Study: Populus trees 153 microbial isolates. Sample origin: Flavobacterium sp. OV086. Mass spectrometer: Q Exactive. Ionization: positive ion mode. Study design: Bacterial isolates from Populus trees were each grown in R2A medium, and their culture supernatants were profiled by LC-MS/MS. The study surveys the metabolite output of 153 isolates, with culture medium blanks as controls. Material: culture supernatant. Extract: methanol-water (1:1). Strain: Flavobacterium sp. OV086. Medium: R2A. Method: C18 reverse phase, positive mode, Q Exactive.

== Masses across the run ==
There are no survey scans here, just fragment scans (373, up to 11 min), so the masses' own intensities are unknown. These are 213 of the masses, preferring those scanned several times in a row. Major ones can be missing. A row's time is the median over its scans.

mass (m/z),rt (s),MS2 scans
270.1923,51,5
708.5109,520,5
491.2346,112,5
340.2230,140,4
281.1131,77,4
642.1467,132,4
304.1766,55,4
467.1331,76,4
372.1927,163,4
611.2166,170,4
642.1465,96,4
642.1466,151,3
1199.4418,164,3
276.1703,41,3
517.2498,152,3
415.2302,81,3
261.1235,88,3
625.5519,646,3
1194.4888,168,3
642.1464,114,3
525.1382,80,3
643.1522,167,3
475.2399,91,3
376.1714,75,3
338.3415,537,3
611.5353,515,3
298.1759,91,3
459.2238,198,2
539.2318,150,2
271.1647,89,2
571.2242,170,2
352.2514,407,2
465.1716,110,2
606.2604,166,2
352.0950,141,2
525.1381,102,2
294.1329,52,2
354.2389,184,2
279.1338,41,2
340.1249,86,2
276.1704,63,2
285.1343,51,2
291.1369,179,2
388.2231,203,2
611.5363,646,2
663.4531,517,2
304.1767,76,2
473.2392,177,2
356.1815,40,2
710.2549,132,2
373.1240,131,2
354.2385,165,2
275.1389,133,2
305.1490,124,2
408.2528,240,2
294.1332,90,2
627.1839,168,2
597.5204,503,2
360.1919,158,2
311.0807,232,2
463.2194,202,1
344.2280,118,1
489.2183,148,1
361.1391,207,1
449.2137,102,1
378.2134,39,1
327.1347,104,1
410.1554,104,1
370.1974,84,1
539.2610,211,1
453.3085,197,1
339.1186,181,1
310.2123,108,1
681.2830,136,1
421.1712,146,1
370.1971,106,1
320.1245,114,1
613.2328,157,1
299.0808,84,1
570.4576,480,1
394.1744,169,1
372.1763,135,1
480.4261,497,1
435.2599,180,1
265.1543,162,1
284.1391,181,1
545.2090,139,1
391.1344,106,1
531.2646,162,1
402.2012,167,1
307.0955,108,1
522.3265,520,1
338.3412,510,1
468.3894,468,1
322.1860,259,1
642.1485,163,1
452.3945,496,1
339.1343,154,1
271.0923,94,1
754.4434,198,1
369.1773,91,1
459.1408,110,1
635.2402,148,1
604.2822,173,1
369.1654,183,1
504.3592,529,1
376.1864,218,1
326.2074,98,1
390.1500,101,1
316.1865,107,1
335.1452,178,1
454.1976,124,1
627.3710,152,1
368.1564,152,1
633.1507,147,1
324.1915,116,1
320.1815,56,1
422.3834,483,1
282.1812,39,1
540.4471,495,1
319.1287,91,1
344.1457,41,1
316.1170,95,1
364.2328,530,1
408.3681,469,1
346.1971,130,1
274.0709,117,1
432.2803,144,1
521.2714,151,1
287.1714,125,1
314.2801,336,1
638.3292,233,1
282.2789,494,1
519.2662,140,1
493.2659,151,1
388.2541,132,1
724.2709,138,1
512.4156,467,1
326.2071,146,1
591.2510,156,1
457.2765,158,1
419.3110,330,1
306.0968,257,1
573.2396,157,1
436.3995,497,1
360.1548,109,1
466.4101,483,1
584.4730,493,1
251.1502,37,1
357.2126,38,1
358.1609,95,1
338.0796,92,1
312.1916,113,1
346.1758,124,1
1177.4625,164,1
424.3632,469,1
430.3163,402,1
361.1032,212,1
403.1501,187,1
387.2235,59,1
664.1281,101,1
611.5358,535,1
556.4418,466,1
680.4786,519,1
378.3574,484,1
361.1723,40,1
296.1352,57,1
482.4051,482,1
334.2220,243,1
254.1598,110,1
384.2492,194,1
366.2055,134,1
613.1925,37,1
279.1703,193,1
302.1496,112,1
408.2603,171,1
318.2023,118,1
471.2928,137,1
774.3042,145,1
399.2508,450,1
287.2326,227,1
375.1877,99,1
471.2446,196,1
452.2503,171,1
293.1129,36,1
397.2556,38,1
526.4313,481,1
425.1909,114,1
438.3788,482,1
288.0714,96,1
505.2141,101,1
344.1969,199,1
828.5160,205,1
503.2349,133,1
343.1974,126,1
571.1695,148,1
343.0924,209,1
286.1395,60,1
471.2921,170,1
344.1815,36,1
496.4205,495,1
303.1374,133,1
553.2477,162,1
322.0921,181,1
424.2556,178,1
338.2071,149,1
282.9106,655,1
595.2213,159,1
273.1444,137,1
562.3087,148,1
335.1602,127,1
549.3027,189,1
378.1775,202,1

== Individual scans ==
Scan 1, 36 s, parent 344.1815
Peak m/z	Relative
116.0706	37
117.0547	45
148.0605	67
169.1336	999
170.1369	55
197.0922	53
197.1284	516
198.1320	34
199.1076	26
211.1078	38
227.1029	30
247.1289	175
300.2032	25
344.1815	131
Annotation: [M+H]+ of C15H25N3O6; a weak lead is Pro-Val-Glu, CC(C)C(NC(=O)C1CCCN1)C(=O)NC(CCC(=O)O)C(=O)O or something close to it. Confidence 0.51.
Fragment ions:
  344.1815 C15H26N3O6+ precursor
  247.1289 C10H19N2O5+ (C5H7NO lost)
  197.1284 C10H17N2O2+
  197.0922 C9H13N2O3+
  169.1336 C9H17N2O+
  148.0605 C5H10NO4+
  117.0547 C5H9O3+

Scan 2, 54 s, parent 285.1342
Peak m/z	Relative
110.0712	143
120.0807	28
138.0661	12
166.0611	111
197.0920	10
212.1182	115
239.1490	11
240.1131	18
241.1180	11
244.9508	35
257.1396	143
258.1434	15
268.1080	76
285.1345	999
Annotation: [M+H]+ of C15H16N4O2; a weak lead is CYCLO(-HIS-PHE), O=C1NC(Cc2cnc[nH]2)C(=O)NC1Cc1ccccc1 or something close to it. Confidence 0.65.
Fragment ions:
  285.1345 C15H17N4O2+ precursor
  268.1080 C15H14N3O2+ (NH3 lost)
  257.1396 C14H17N4O+ (CO lost)
  240.1131 C14H14N3O+ (CH3NO lost)
  212.1182 C13H14N3+ (C2H3NO2 lost)
  166.0611 C7H8N3O2+
  138.0661 C6H8N3O+
  120.0807 C8H10N+
  110.0712 C5H8N3+

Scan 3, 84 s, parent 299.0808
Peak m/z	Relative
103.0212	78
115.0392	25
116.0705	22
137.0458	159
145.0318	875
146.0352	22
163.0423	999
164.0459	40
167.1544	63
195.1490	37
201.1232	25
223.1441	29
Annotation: [M+H]+ of C11H14N4O4S; a weak lead is 5'-Methylthioinosine, CSCC1OC(n2cnc3c(=O)[nH]cnc32)C(O)C1O or something close to it. Confidence 0.65.
Fragment ions:
  163.0423 C6H11O3S+
  145.0318 C6H9O2S+
  137.0458 C5H5N4O+
  103.0212 C4H7OS+
Chance of each structure for C11H14N4O4S [M+H]+:
  5'-Methylthioinosine, CSCC1OC(n2cnc3c(=O)[nH]cnc32)C(O)C1O 26%
  CSC1OC(Cn2cnc3c(=O)[nH]cnc32)C(O)C1O 4%
  CSC1C(O)C(CO)OC1n1cnc2c(=O)[nH]cnc21 3%
  not listed 67%

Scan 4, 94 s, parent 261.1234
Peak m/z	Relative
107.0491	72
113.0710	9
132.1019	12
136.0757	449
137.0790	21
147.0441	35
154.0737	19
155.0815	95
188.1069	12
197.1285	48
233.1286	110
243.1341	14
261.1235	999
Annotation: C14H16N2O3, [M+H]+: cyclo(tyrosyl-prolyl) or an isomer (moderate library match). c1cc(O)ccc1CC1N=C(O)C2CCCN2C1=O.
Fragment ions:
  261.1235 C14H17N2O3+ precursor
  233.1286 C13H17N2O2+ (CO lost)
  188.1069 C12H14NO+ (C2H3NO2 lost)
  155.0815 C7H11N2O2+
  147.0441 C9H7O2+
  136.0757 C8H10NO+
  113.0710 C5H9N2O+
  107.0491 C7H7O+

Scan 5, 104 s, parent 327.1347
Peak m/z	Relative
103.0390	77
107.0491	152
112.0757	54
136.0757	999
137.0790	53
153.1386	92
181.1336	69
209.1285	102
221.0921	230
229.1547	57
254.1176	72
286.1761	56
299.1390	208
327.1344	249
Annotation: [M+H]+ of C18H18N2O4; a weak lead is O=C1NC(Cc2ccc(O)cc2)C(=O)NC1Cc1ccc(O)cc1 or something close to it. Confidence 0.67.
Fragment ions:
  327.1344 C18H19N2O4+ precursor
  299.1390 C17H19N2O3+ (CO lost)
  254.1176 C16H16NO2+ (C2H3NO2 lost)
  221.0921 C11H13N2O3+
  136.0757 C8H10NO+
  112.0757 C6H10NO+
  107.0491 C7H7O+
  103.0390 C4H7O3+

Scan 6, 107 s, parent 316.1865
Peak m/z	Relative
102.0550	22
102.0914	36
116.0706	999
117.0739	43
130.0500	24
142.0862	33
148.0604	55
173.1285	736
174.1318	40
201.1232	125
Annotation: [M+H]+ of C14H25N3O5; a weak lead is Leu-Ser-Pro, CC(C)CC(N)C(=O)NC(CO)C(=O)N1CCCC1C(=O)O or something close to it. Confidence 0.51.
Fragment ions:
  201.1232 C9H17N2O3+
  173.1285 C8H17N2O2+
  148.0604 C5H10NO4+
  116.0706 C5H10NO2+

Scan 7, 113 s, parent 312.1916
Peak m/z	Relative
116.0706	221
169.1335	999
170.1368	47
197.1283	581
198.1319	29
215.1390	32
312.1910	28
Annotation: [M+H]+ of C15H25N3O4; a weak lead is Pro-Val-Pro, CC(C)C(NC(=O)C1CCCN1)C(=O)N1CCCC1C(=O)O or something close to it. Confidence 0.52.
Fragment ions:
  312.1910 C15H26N3O4+ precursor
  197.1283 C10H17N2O2+
  169.1335 C9H17N2O+
  116.0706 C5H10NO2+
Chance of each structure for C15H25N3O4 [M+H]+:
  Pro-Val-Pro, CC(C)C(NC(=O)C1CCCN1)C(=O)N1CCCC1C(=O)O 30%
  Val-pro-pro, CC(C)C(N)C(=O)N1CCCC1C(=O)N1CCCC1C(=O)O 11%
  not listed 59%

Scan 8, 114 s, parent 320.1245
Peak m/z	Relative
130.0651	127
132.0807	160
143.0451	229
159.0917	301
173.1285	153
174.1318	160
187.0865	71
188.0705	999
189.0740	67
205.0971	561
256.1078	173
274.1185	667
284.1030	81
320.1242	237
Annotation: [M+H]+ of C15H17N3O5; a weak lead is NC(CC(=O)NC(Cc1c[nH]c2ccccc12)C(=O)O)C(=O)O or something close to it. Confidence 0.52. Class: Carboxylic acids and derivatives.
Fragment ions:
  320.1242 C15H18N3O5+ precursor
  284.1030 C15H14N3O3+ (2 H2O lost)
  274.1185 C14H16N3O3+ (CH2O2 lost)
  256.1078 C14H14N3O2+ (CH2O2 + H2O lost)
  205.0971 C11H13N2O2+
  188.0705 C11H10NO2+
  187.0865 C11H11N2O+
  159.0917 C10H11N2+
  143.0451 C5H7N2O3+
  132.0807 C9H10N+
  130.0651 C9H8N+
Chance of each structure for C15H17N3O5 [M+H]+:
  NC(CC(=O)NC(Cc1c[nH]c2ccccc12)C(=O)O)C(=O)O 40%
  aspartyltryptophan, NC(CC(=O)O)C(=O)NC(Cc1c[nH]c2ccccc12)C(=O)O 21%
  not listed 39%

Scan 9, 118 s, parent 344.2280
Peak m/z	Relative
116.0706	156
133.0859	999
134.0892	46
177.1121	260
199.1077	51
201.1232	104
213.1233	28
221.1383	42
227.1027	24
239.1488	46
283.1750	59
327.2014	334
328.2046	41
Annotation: Likely heptaethylene glycol, OCCOCCOCCOCCOCCOCCOCCO (C14H30O8, [M+NH4]+). Confidence 0.80.
Fragment ions:
  327.2014 C14H31O8+ (NH3 lost)
  283.1750 C12H27O7+ (piece *OCCOCCOCCOCCOCCOCCO)
  239.1488 C10H23O6+ (piece *OCCOCCOCCOCCOCCO)
  177.1121 C8H17O4+ (piece *CCOCCOCCOCCO)
  133.0859 C6H13O3+ (piece *CCOCCOCCO)
Chance of each structure for C14H30O8 [M+NH4]+:
  heptaethylene glycol, OCCOCCOCCOCCOCCOCCOCCO 80%
  not listed 20%

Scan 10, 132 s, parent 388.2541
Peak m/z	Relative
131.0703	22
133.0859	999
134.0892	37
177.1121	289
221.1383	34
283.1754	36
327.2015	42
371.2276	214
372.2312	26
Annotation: Best structure, with high confidence: Octaethylene glycol, OCCOCCOCCOCCOCCOCCOCCOCCO (C16H34O9, [M+NH4]+). Confidence 0.92.
Fragment ions:
  371.2276 C16H35O9+ (NH3 lost)
  327.2015 C14H31O8+ (piece *OCCOCCOCCOCCOCCOCCOCCO)
  177.1121 C8H17O4+ (piece *CCOCCOCCOCCO)
  133.0859 C6H13O3+ (piece *CCOCCOCCO)
Chance of each structure for C16H34O9 [M+NH4]+:
  Octaethylene glycol, OCCOCCOCCOCCOCCOCCOCCOCCO 92%
  not listed 8%

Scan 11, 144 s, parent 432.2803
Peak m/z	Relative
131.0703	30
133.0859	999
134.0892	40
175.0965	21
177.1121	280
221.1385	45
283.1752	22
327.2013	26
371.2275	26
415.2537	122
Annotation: Best structure, with high confidence: Nonaethylene glycol, OCCOCCOCCOCCOCCOCCOCCOCCOCCO (C18H38O10, [M+NH4]+). Confidence 0.92.
Fragment ions:
  415.2537 C18H39O10+ (NH3 lost)
  221.1385 C10H21O5+ (piece *CCOCCOCCOCCOCCO)
  177.1121 C8H17O4+ (piece *CCOCCOCCOCCO)
  133.0859 C6H13O3+ (piece *CCOCCOCCO)
Chance of each structure for C18H38O10 [M+NH4]+:
  Nonaethylene glycol, OCCOCCOCCOCCOCCOCCOCCOCCOCCO 92%
  not listed 8%

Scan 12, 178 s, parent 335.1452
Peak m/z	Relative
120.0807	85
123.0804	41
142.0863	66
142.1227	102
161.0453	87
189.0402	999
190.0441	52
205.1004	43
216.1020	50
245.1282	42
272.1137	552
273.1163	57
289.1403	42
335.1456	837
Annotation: Likely Lipoyllysine, NC(CCCCNC(=O)CCCCC1CCSS1)C(=O)O (C14H26N2O3S2, [M+H]+). Confidence 0.71.
Fragment ions:
  335.1456 C14H27N2O3S2+ precursor
  289.1403 C13H25N2OS2+ (CH2O2 lost)
  272.1137 C13H22NOS2+ (CH5NO2 lost)
  205.1004 C8H17N2O2S+
  189.0402 C8H13OS2+ (piece *C(=O)CCCCC1CCSS1)
  161.0453 C7H13S2+ (piece *CCCCC1CCSS1)
  142.1227 C8H16NO+
  142.0863 C7H12NO2+
  123.0804 C8H11O+
  120.0807 C8H10N+
Chance of each structure for C14H26N2O3S2 [M+H]+:
  Lipoyllysine, NC(CCCCNC(=O)CCCCC1CCSS1)C(=O)O 71%
  not listed 29%

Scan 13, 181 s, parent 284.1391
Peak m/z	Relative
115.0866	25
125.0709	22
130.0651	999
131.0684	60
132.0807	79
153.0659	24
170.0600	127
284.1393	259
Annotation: cyclo(L-Trp-L-Pro), C16H17N3O2, [M+H]+, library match (level 2). SMILES c1cccc2[nH]cc(CC3NC(=O)C4CCCN4C3=O)c12.
Fragment ions:
  284.1393 C16H18N3O2+ precursor
  170.0600 C11H8NO+
  153.0659 C7H9N2O2+ (piece *C1NC(=O)C2CCCN2C1=O)
  132.0807 C9H10N+ (piece *Cc1c[nH]c2ccccc12)
  130.0651 C9H8N+ indolylmethyl (quinolinium)
  125.0709 C6H9N2O+
  115.0866 C5H11N2O+

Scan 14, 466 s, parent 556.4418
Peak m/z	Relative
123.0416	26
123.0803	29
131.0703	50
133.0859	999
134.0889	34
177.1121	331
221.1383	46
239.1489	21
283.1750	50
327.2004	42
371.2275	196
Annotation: [M+NH4]+ of C28H58O9; a weak lead is Octaethylene glycol monododecyl ether, CCCCCCCCCCCCOCCOCCOCCOCCOCCOCCOCCOCCO or something close to it. Confidence 0.68.
Fragment ions:
  371.2275 C16H35O9+
  327.2004 C14H31O8+
  283.1750 C12H27O7+
  221.1383 C10H21O5+
  177.1121 C8H17O4+
  133.0859 C6H13O3+
  131.0703 C6H11O3+

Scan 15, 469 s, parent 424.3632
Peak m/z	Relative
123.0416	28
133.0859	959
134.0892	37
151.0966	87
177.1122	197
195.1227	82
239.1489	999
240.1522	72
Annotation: Likely Laureth-5, CCCCCCCCCCCCOCCOCCOCCOCCOCCO or a close isomer (C22H46O6, [M+NH4]+). Confidence 0.79.
Fragment ions:
  239.1489 C10H23O6+
  195.1227 C8H19O5+
  151.0966 C6H15O4+
Chance of each structure for C22H46O6 [M+NH4]+:
  Laureth-5, CCCCCCCCCCCCOCCOCCOCCOCCOCCO 44%
  CCCCCCCCCCC(C)OCCOCCOCCOCCOCCO 17%
  CCCCCCCCCC(CC)OCCOCCOCCOCCOCCO 4%
  CCCCCCCC(CCCC)OCCOCCOCCOCCOCCO 3%
  not listed 32%

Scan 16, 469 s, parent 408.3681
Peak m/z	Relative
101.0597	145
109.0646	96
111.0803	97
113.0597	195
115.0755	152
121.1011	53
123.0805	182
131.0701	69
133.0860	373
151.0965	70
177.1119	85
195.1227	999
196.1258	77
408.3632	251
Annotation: [M+NH4]+ of C22H46O5; a weak lead is 2-[2-[2-(2-tetradecoxyethoxy)ethoxy]ethoxy]ethanol, CCCCCCCCCCCCCCOCCOCCOCCOCCO or something close to it. Confidence 0.68.
Fragment ions:
  195.1227 C8H19O5+
  151.0965 C6H15O4+
  131.0701 C6H11O3+
  123.0805 C8H11O+
  121.1011 C9H13+
  115.0755 C6H11O2+
  113.0597 C6H9O2+
  111.0803 C7H11O+
  109.0646 C7H9O+
  101.0597 C5H9O2+

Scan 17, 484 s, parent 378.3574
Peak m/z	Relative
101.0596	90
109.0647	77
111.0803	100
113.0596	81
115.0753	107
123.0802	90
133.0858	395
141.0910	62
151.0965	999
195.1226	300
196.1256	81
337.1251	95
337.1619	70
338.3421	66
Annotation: [M+NH4]+ of C21H44O4; a weak lead is 2-[2-(2-pentadecoxyethoxy)ethoxy]ethanol, CCCCCCCCCCCCCCCOCCOCCOCCO or something close to it. Confidence 0.54.
Fragment ions:
  151.0965 C6H15O4+
  141.0910 C8H13O2+
  123.0802 C8H11O+
  115.0753 C6H11O2+
  113.0596 C6H9O2+
  111.0803 C7H11O+
  109.0647 C7H9O+
  101.0596 C5H9O2+

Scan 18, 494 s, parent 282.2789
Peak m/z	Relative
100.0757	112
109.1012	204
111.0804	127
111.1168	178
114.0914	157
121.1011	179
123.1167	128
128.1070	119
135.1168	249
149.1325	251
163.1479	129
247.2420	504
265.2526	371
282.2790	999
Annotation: A weak lead: FA 18:1 amide, C18H35NO, [M+H]+. Confidence 0.52.
Fragment ions:
  282.2790 C18H36NO+ precursor
  265.2526 C18H33O+ (NH3 lost)
  247.2420 C18H31+ (H2O + NH3 lost)
  149.1325 C11H17+
  135.1168 C10H15+
  128.1070 C7H14NO+
  123.1167 C9H15+
  121.1011 C9H13+
  114.0914 C6H12NO+
  111.1168 C8H15+
  111.0804 C7H11O+
  109.1012 C8H13+
  100.0757 C5H10NO+

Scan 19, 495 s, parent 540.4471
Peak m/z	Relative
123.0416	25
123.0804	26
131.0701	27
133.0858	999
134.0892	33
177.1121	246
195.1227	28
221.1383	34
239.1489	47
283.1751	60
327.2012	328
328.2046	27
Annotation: [M+NH4]+ of C28H58O8; a weak lead is CCCCCCCCCCCCCCOCCOCCOCCOCCOCCOCCOCCO or something close to it. Confidence 0.51.
Fragment ions:
  327.2012 C14H31O8+
  283.1751 C12H27O7+
  239.1489 C10H23O6+

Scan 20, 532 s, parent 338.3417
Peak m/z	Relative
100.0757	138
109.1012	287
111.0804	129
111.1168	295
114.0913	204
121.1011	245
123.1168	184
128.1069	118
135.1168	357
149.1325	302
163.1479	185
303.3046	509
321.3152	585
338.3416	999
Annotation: C22H43NO, seen as [M+H]+: FA 22:1 amide. Double-bond position and branching are not determined.
Fragment ions:
  338.3416 C22H44NO+ precursor
  321.3152 C22H41O+ (NH3 lost)
  303.3046 C22H39+ (H2O + NH3 lost)
  163.1479 C12H19+
  149.1325 C11H17+
  135.1168 C10H15+
  128.1069 C7H14NO+
  123.1168 C9H15+
  121.1011 C9H13+
  114.0913 C6H12NO+
  111.1168 C8H15+
  109.1012 C8H13+

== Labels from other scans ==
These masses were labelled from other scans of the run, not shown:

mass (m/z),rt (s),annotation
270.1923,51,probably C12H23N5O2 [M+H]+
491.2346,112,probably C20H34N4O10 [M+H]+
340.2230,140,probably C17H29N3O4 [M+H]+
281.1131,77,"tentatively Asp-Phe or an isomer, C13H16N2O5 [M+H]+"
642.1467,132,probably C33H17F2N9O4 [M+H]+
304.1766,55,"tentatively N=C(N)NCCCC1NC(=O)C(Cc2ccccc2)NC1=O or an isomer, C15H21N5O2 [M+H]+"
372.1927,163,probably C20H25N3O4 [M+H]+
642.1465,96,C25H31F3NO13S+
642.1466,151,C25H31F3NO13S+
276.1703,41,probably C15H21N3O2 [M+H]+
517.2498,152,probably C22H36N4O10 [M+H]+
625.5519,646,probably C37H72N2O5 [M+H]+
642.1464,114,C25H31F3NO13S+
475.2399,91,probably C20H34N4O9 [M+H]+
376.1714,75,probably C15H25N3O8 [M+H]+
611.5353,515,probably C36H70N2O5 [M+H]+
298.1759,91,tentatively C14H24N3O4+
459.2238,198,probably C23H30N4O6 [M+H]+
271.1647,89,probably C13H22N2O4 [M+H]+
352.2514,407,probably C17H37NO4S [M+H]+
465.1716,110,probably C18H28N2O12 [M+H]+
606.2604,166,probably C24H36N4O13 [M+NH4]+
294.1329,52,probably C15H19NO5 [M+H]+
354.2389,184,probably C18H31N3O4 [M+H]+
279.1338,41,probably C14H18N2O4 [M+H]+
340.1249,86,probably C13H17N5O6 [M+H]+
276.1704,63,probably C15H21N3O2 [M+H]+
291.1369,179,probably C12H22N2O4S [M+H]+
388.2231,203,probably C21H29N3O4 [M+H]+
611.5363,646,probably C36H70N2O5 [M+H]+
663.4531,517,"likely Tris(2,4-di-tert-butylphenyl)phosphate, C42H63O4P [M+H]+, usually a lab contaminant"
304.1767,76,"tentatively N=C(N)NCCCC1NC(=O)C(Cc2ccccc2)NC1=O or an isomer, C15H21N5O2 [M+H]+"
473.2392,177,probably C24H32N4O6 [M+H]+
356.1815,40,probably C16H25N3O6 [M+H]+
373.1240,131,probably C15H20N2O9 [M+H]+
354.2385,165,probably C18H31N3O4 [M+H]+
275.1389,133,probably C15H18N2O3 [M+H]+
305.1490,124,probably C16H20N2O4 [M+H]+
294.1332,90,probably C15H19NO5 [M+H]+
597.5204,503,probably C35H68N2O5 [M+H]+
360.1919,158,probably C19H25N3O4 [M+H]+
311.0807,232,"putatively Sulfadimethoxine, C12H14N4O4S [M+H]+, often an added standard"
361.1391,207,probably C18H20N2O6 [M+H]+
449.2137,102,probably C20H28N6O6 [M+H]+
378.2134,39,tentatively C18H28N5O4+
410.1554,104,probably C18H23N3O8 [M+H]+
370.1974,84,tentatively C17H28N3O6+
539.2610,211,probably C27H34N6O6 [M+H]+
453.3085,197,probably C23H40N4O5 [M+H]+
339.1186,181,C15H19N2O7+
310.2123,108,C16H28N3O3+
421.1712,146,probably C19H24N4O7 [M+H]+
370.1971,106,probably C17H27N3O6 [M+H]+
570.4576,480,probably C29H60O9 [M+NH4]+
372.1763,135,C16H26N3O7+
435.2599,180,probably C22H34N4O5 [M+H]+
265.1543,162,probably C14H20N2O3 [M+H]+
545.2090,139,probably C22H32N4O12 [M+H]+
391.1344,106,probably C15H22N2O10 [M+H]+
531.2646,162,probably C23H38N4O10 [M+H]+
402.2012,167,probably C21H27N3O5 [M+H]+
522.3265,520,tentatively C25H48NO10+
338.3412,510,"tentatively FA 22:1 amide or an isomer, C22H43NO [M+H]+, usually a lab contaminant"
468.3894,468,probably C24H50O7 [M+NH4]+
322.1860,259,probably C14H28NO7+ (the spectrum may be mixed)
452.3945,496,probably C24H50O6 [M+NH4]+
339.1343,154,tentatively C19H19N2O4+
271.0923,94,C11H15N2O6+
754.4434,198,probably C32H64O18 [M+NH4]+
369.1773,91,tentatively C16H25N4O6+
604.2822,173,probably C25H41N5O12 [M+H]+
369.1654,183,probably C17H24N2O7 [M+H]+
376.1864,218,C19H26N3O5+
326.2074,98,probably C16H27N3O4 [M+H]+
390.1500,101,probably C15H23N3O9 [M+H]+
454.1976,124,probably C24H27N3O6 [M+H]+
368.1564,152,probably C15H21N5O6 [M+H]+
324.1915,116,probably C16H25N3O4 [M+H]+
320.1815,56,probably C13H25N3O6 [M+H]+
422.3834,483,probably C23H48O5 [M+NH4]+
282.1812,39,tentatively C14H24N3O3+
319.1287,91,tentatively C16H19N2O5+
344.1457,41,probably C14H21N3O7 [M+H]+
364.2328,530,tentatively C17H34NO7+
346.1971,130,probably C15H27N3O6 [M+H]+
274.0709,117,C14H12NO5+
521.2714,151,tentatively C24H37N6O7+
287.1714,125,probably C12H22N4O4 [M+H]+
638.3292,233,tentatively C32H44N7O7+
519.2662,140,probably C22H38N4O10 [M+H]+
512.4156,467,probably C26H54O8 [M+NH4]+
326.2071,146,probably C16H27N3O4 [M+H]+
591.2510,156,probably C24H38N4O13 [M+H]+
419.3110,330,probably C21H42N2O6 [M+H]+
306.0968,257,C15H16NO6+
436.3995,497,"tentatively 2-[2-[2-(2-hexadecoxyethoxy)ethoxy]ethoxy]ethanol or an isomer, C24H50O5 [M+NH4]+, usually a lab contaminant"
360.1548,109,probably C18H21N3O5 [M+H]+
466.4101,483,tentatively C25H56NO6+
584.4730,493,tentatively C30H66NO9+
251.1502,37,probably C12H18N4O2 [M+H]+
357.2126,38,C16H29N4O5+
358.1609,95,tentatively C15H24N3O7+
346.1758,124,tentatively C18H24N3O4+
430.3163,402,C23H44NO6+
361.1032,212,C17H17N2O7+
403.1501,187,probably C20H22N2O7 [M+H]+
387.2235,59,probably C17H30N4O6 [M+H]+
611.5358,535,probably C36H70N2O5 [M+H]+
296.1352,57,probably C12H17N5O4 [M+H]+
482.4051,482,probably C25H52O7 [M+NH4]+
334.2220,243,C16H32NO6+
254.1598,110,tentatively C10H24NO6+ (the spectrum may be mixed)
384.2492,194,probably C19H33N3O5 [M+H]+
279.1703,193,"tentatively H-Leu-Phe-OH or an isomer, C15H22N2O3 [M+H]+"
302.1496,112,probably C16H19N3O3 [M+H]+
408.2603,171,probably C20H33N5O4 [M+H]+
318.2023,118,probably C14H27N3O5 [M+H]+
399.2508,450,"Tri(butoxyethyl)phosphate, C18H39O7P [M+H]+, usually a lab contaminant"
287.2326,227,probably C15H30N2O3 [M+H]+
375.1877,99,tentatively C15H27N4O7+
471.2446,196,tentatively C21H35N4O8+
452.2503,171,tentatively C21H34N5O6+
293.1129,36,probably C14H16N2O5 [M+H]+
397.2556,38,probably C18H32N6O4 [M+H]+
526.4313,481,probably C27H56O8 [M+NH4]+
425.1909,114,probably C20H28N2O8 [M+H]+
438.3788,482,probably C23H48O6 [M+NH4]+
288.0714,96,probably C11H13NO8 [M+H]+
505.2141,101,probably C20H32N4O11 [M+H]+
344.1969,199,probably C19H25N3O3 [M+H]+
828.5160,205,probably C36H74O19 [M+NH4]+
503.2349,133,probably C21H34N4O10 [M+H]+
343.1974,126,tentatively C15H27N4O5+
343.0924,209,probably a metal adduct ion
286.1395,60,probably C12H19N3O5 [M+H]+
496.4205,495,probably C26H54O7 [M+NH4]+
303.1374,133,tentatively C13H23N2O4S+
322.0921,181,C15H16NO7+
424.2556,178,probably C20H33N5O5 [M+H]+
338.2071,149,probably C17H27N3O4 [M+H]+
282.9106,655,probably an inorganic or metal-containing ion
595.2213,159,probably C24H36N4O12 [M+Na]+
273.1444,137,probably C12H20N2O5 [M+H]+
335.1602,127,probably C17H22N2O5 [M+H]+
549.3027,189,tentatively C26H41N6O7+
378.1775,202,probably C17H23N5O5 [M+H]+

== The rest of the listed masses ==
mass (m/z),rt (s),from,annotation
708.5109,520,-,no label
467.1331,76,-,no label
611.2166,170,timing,probably [M+Na]+ of the molecule that gives 606.2604 (C24H36N4O13)
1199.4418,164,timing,probably [2M+Na]+ of the molecule that gives 606.2604 (C24H36N4O13)
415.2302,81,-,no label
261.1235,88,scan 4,"tentatively cyclo(tyrosyl-prolyl) or an isomer, C14H16N2O3 [M+H]+"
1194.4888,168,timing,probably [2M+NH4]+ of the molecule that gives 606.2604 (C24H36N4O13)
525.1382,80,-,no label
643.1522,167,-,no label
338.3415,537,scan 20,"putatively FA 22:1 amide, C22H43NO [M+H]+, usually a lab contaminant"
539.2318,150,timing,probably [M+Na]+ of the molecule that gives 517.2498 (C22H36N4O10)
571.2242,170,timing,probably [M+H-H2O]+ of the molecule that gives 606.2604 (C24H36N4O13)
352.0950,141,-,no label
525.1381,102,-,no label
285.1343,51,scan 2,"tentatively CYCLO(-HIS-PHE) or an isomer, C15H16N4O2 [M+H]+"
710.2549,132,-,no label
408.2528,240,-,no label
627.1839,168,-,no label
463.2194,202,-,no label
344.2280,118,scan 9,"likely heptaethylene glycol, C14H30O8 [M+NH4]+, usually a lab contaminant"
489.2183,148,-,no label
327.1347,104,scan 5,"tentatively O=C1NC(Cc2ccc(O)cc2)C(=O)NC1Cc1ccc(O)cc1 or an isomer, C18H18N2O4 [M+H]+"
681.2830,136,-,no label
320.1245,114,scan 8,"tentatively NC(CC(=O)NC(Cc1c[nH]c2ccccc12)C(=O)O)C(=O)O or an isomer, C15H17N3O5 [M+H]+"
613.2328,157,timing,probably [M+Na]+ of the molecule that gives 591.2510 (C24H38N4O13)
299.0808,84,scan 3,"tentatively 5'-Methylthioinosine or an isomer, C11H14N4O4S [M+H]+"
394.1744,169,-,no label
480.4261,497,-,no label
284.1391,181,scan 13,"putatively cyclo(L-Trp-L-Pro), C16H17N3O2 [M+H]+"
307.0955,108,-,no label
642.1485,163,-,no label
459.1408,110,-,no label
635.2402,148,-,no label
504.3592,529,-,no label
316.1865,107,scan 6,"tentatively Leu-Ser-Pro or an isomer, C14H25N3O5 [M+H]+"
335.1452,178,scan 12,"likely Lipoyllysine, C14H26N2O3S2 [M+H]+"
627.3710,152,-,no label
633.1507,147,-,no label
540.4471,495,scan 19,"tentatively CCCCCCCCCCCCCCOCCOCCOCCOCCOCCOCCOCCO or an isomer, C28H58O8 [M+NH4]+, usually a lab contaminant"
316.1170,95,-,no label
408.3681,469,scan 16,"tentatively 2-[2-[2-(2-tetradecoxyethoxy)ethoxy]ethoxy]ethanol or an isomer, C22H46O5 [M+NH4]+, usually a lab contaminant"
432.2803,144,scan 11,"Nonaethylene glycol, C18H38O10 [M+NH4]+, usually a lab contaminant"
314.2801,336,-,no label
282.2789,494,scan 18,"tentatively FA 18:1 amide, C18H35NO [M+H]+, usually a lab contaminant"
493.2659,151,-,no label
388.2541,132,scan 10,"Octaethylene glycol, C16H34O9 [M+NH4]+, usually a lab contaminant"
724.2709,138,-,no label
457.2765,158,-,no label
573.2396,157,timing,probably [M+H-H2O]+ of the molecule that gives 591.2510 (C24H38N4O13)
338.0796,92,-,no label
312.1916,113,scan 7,"tentatively Pro-Val-Pro or an isomer, C15H25N3O4 [M+H]+"
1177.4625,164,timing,probably [2M+H]+ of the molecule that gives 606.2604 (C24H36N4O13)
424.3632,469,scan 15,"likely Laureth-5 or an isomer, C22H46O6 [M+NH4]+, usually a lab contaminant"
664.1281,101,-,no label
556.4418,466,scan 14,"tentatively Octaethylene glycol monododecyl ether or an isomer, C28H58O9 [M+NH4]+, usually a lab contaminant"
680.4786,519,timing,"probably [M+NH4]+ of the molecule that gives 663.4531 (likely Tris(2,4-di-tert-butylphenyl)phosphate), usually a lab contaminant"
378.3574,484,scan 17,"tentatively 2-[2-(2-pentadecoxyethoxy)ethoxy]ethanol or an isomer, C21H44O4 [M+NH4]+, usually a lab contaminant"
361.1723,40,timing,probably [M+NH4]+ of the molecule that gives 344.1457 (C14H21N3O7)
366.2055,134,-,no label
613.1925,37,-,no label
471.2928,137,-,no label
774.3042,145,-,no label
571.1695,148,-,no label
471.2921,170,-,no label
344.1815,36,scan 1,"tentatively Pro-Val-Glu or an isomer, C15H25N3O6 [M+H]+"
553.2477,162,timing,probably [M+Na]+ of the molecule that gives 531.2646 (C23H38N4O10)
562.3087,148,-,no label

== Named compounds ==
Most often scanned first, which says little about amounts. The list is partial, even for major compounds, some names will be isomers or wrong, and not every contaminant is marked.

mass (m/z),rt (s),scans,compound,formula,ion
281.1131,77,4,tentatively Asp-Phe or an isomer,C13H16N2O5,[M+H]+
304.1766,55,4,tentatively N=C(N)NCCCC1NC(=O)C(Cc2ccccc2)NC1=O or an isomer,C15H21N5O2,[M+H]+
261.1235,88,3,tentatively cyclo(tyrosyl-prolyl) or an isomer,C14H16N2O3,[M+H]+
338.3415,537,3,"putatively FA 22:1 amide, usually a lab contaminant",C22H43NO,[M+H]+
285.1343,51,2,tentatively CYCLO(-HIS-PHE) or an isomer,C15H16N4O2,[M+H]+
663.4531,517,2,"likely Tris(2,4-di-tert-butylphenyl)phosphate, usually a lab contaminant",C42H63O4P,[M+H]+
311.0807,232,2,"putatively Sulfadimethoxine, often an added standard",C12H14N4O4S,[M+H]+
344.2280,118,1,"likely heptaethylene glycol, usually a lab contaminant",C14H30O8,[M+NH4]+
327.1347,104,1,tentatively O=C1NC(Cc2ccc(O)cc2)C(=O)NC1Cc1ccc(O)cc1 or an isomer,C18H18N2O4,[M+H]+
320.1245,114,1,tentatively NC(CC(=O)NC(Cc1c[nH]c2ccccc12)C(=O)O)C(=O)O or an isomer,C15H17N3O5,[M+H]+
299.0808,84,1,tentatively 5'-Methylthioinosine or an isomer,C11H14N4O4S,[M+H]+
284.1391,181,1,putatively cyclo(L-Trp-L-Pro),C16H17N3O2,[M+H]+
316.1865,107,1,tentatively Leu-Ser-Pro or an isomer,C14H25N3O5,[M+H]+
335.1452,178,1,likely Lipoyllysine,C14H26N2O3S2,[M+H]+
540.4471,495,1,"tentatively CCCCCCCCCCCCCCOCCOCCOCCOCCOCCOCCOCCO or an isomer, usually a lab contaminant",C28H58O8,[M+NH4]+
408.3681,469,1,"tentatively 2-[2-[2-(2-tetradecoxyethoxy)ethoxy]ethoxy]ethanol or an isomer, usually a lab contaminant",C22H46O5,[M+NH4]+
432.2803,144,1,"Nonaethylene glycol, usually a lab contaminant",C18H38O10,[M+NH4]+
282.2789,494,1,"tentatively FA 18:1 amide, usually a lab contaminant",C18H35NO,[M+H]+
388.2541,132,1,"Octaethylene glycol, usually a lab contaminant",C16H34O9,[M+NH4]+
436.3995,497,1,"tentatively 2-[2-[2-(2-hexadecoxyethoxy)ethoxy]ethoxy]ethanol or an isomer, usually a lab contaminant",C24H50O5,[M+NH4]+
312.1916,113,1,tentatively Pro-Val-Pro or an isomer,C15H25N3O4,[M+H]+
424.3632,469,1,"likely Laureth-5 or an isomer, usually a lab contaminant",C22H46O6,[M+NH4]+
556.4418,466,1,"tentatively Octaethylene glycol monododecyl ether or an isomer, usually a lab contaminant",C28H58O9,[M+NH4]+
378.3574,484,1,"tentatively 2-[2-(2-pentadecoxyethoxy)ethoxy]ethanol or an isomer, usually a lab contaminant",C21H44O4,[M+NH4]+
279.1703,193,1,tentatively H-Leu-Phe-OH or an isomer,C15H22N2O3,[M+H]+
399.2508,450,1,"Tri(butoxyethyl)phosphate, usually a lab contaminant",C18H39O7P,[M+H]+
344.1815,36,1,tentatively Pro-Val-Glu or an isomer,C15H25N3O6,[M+H]+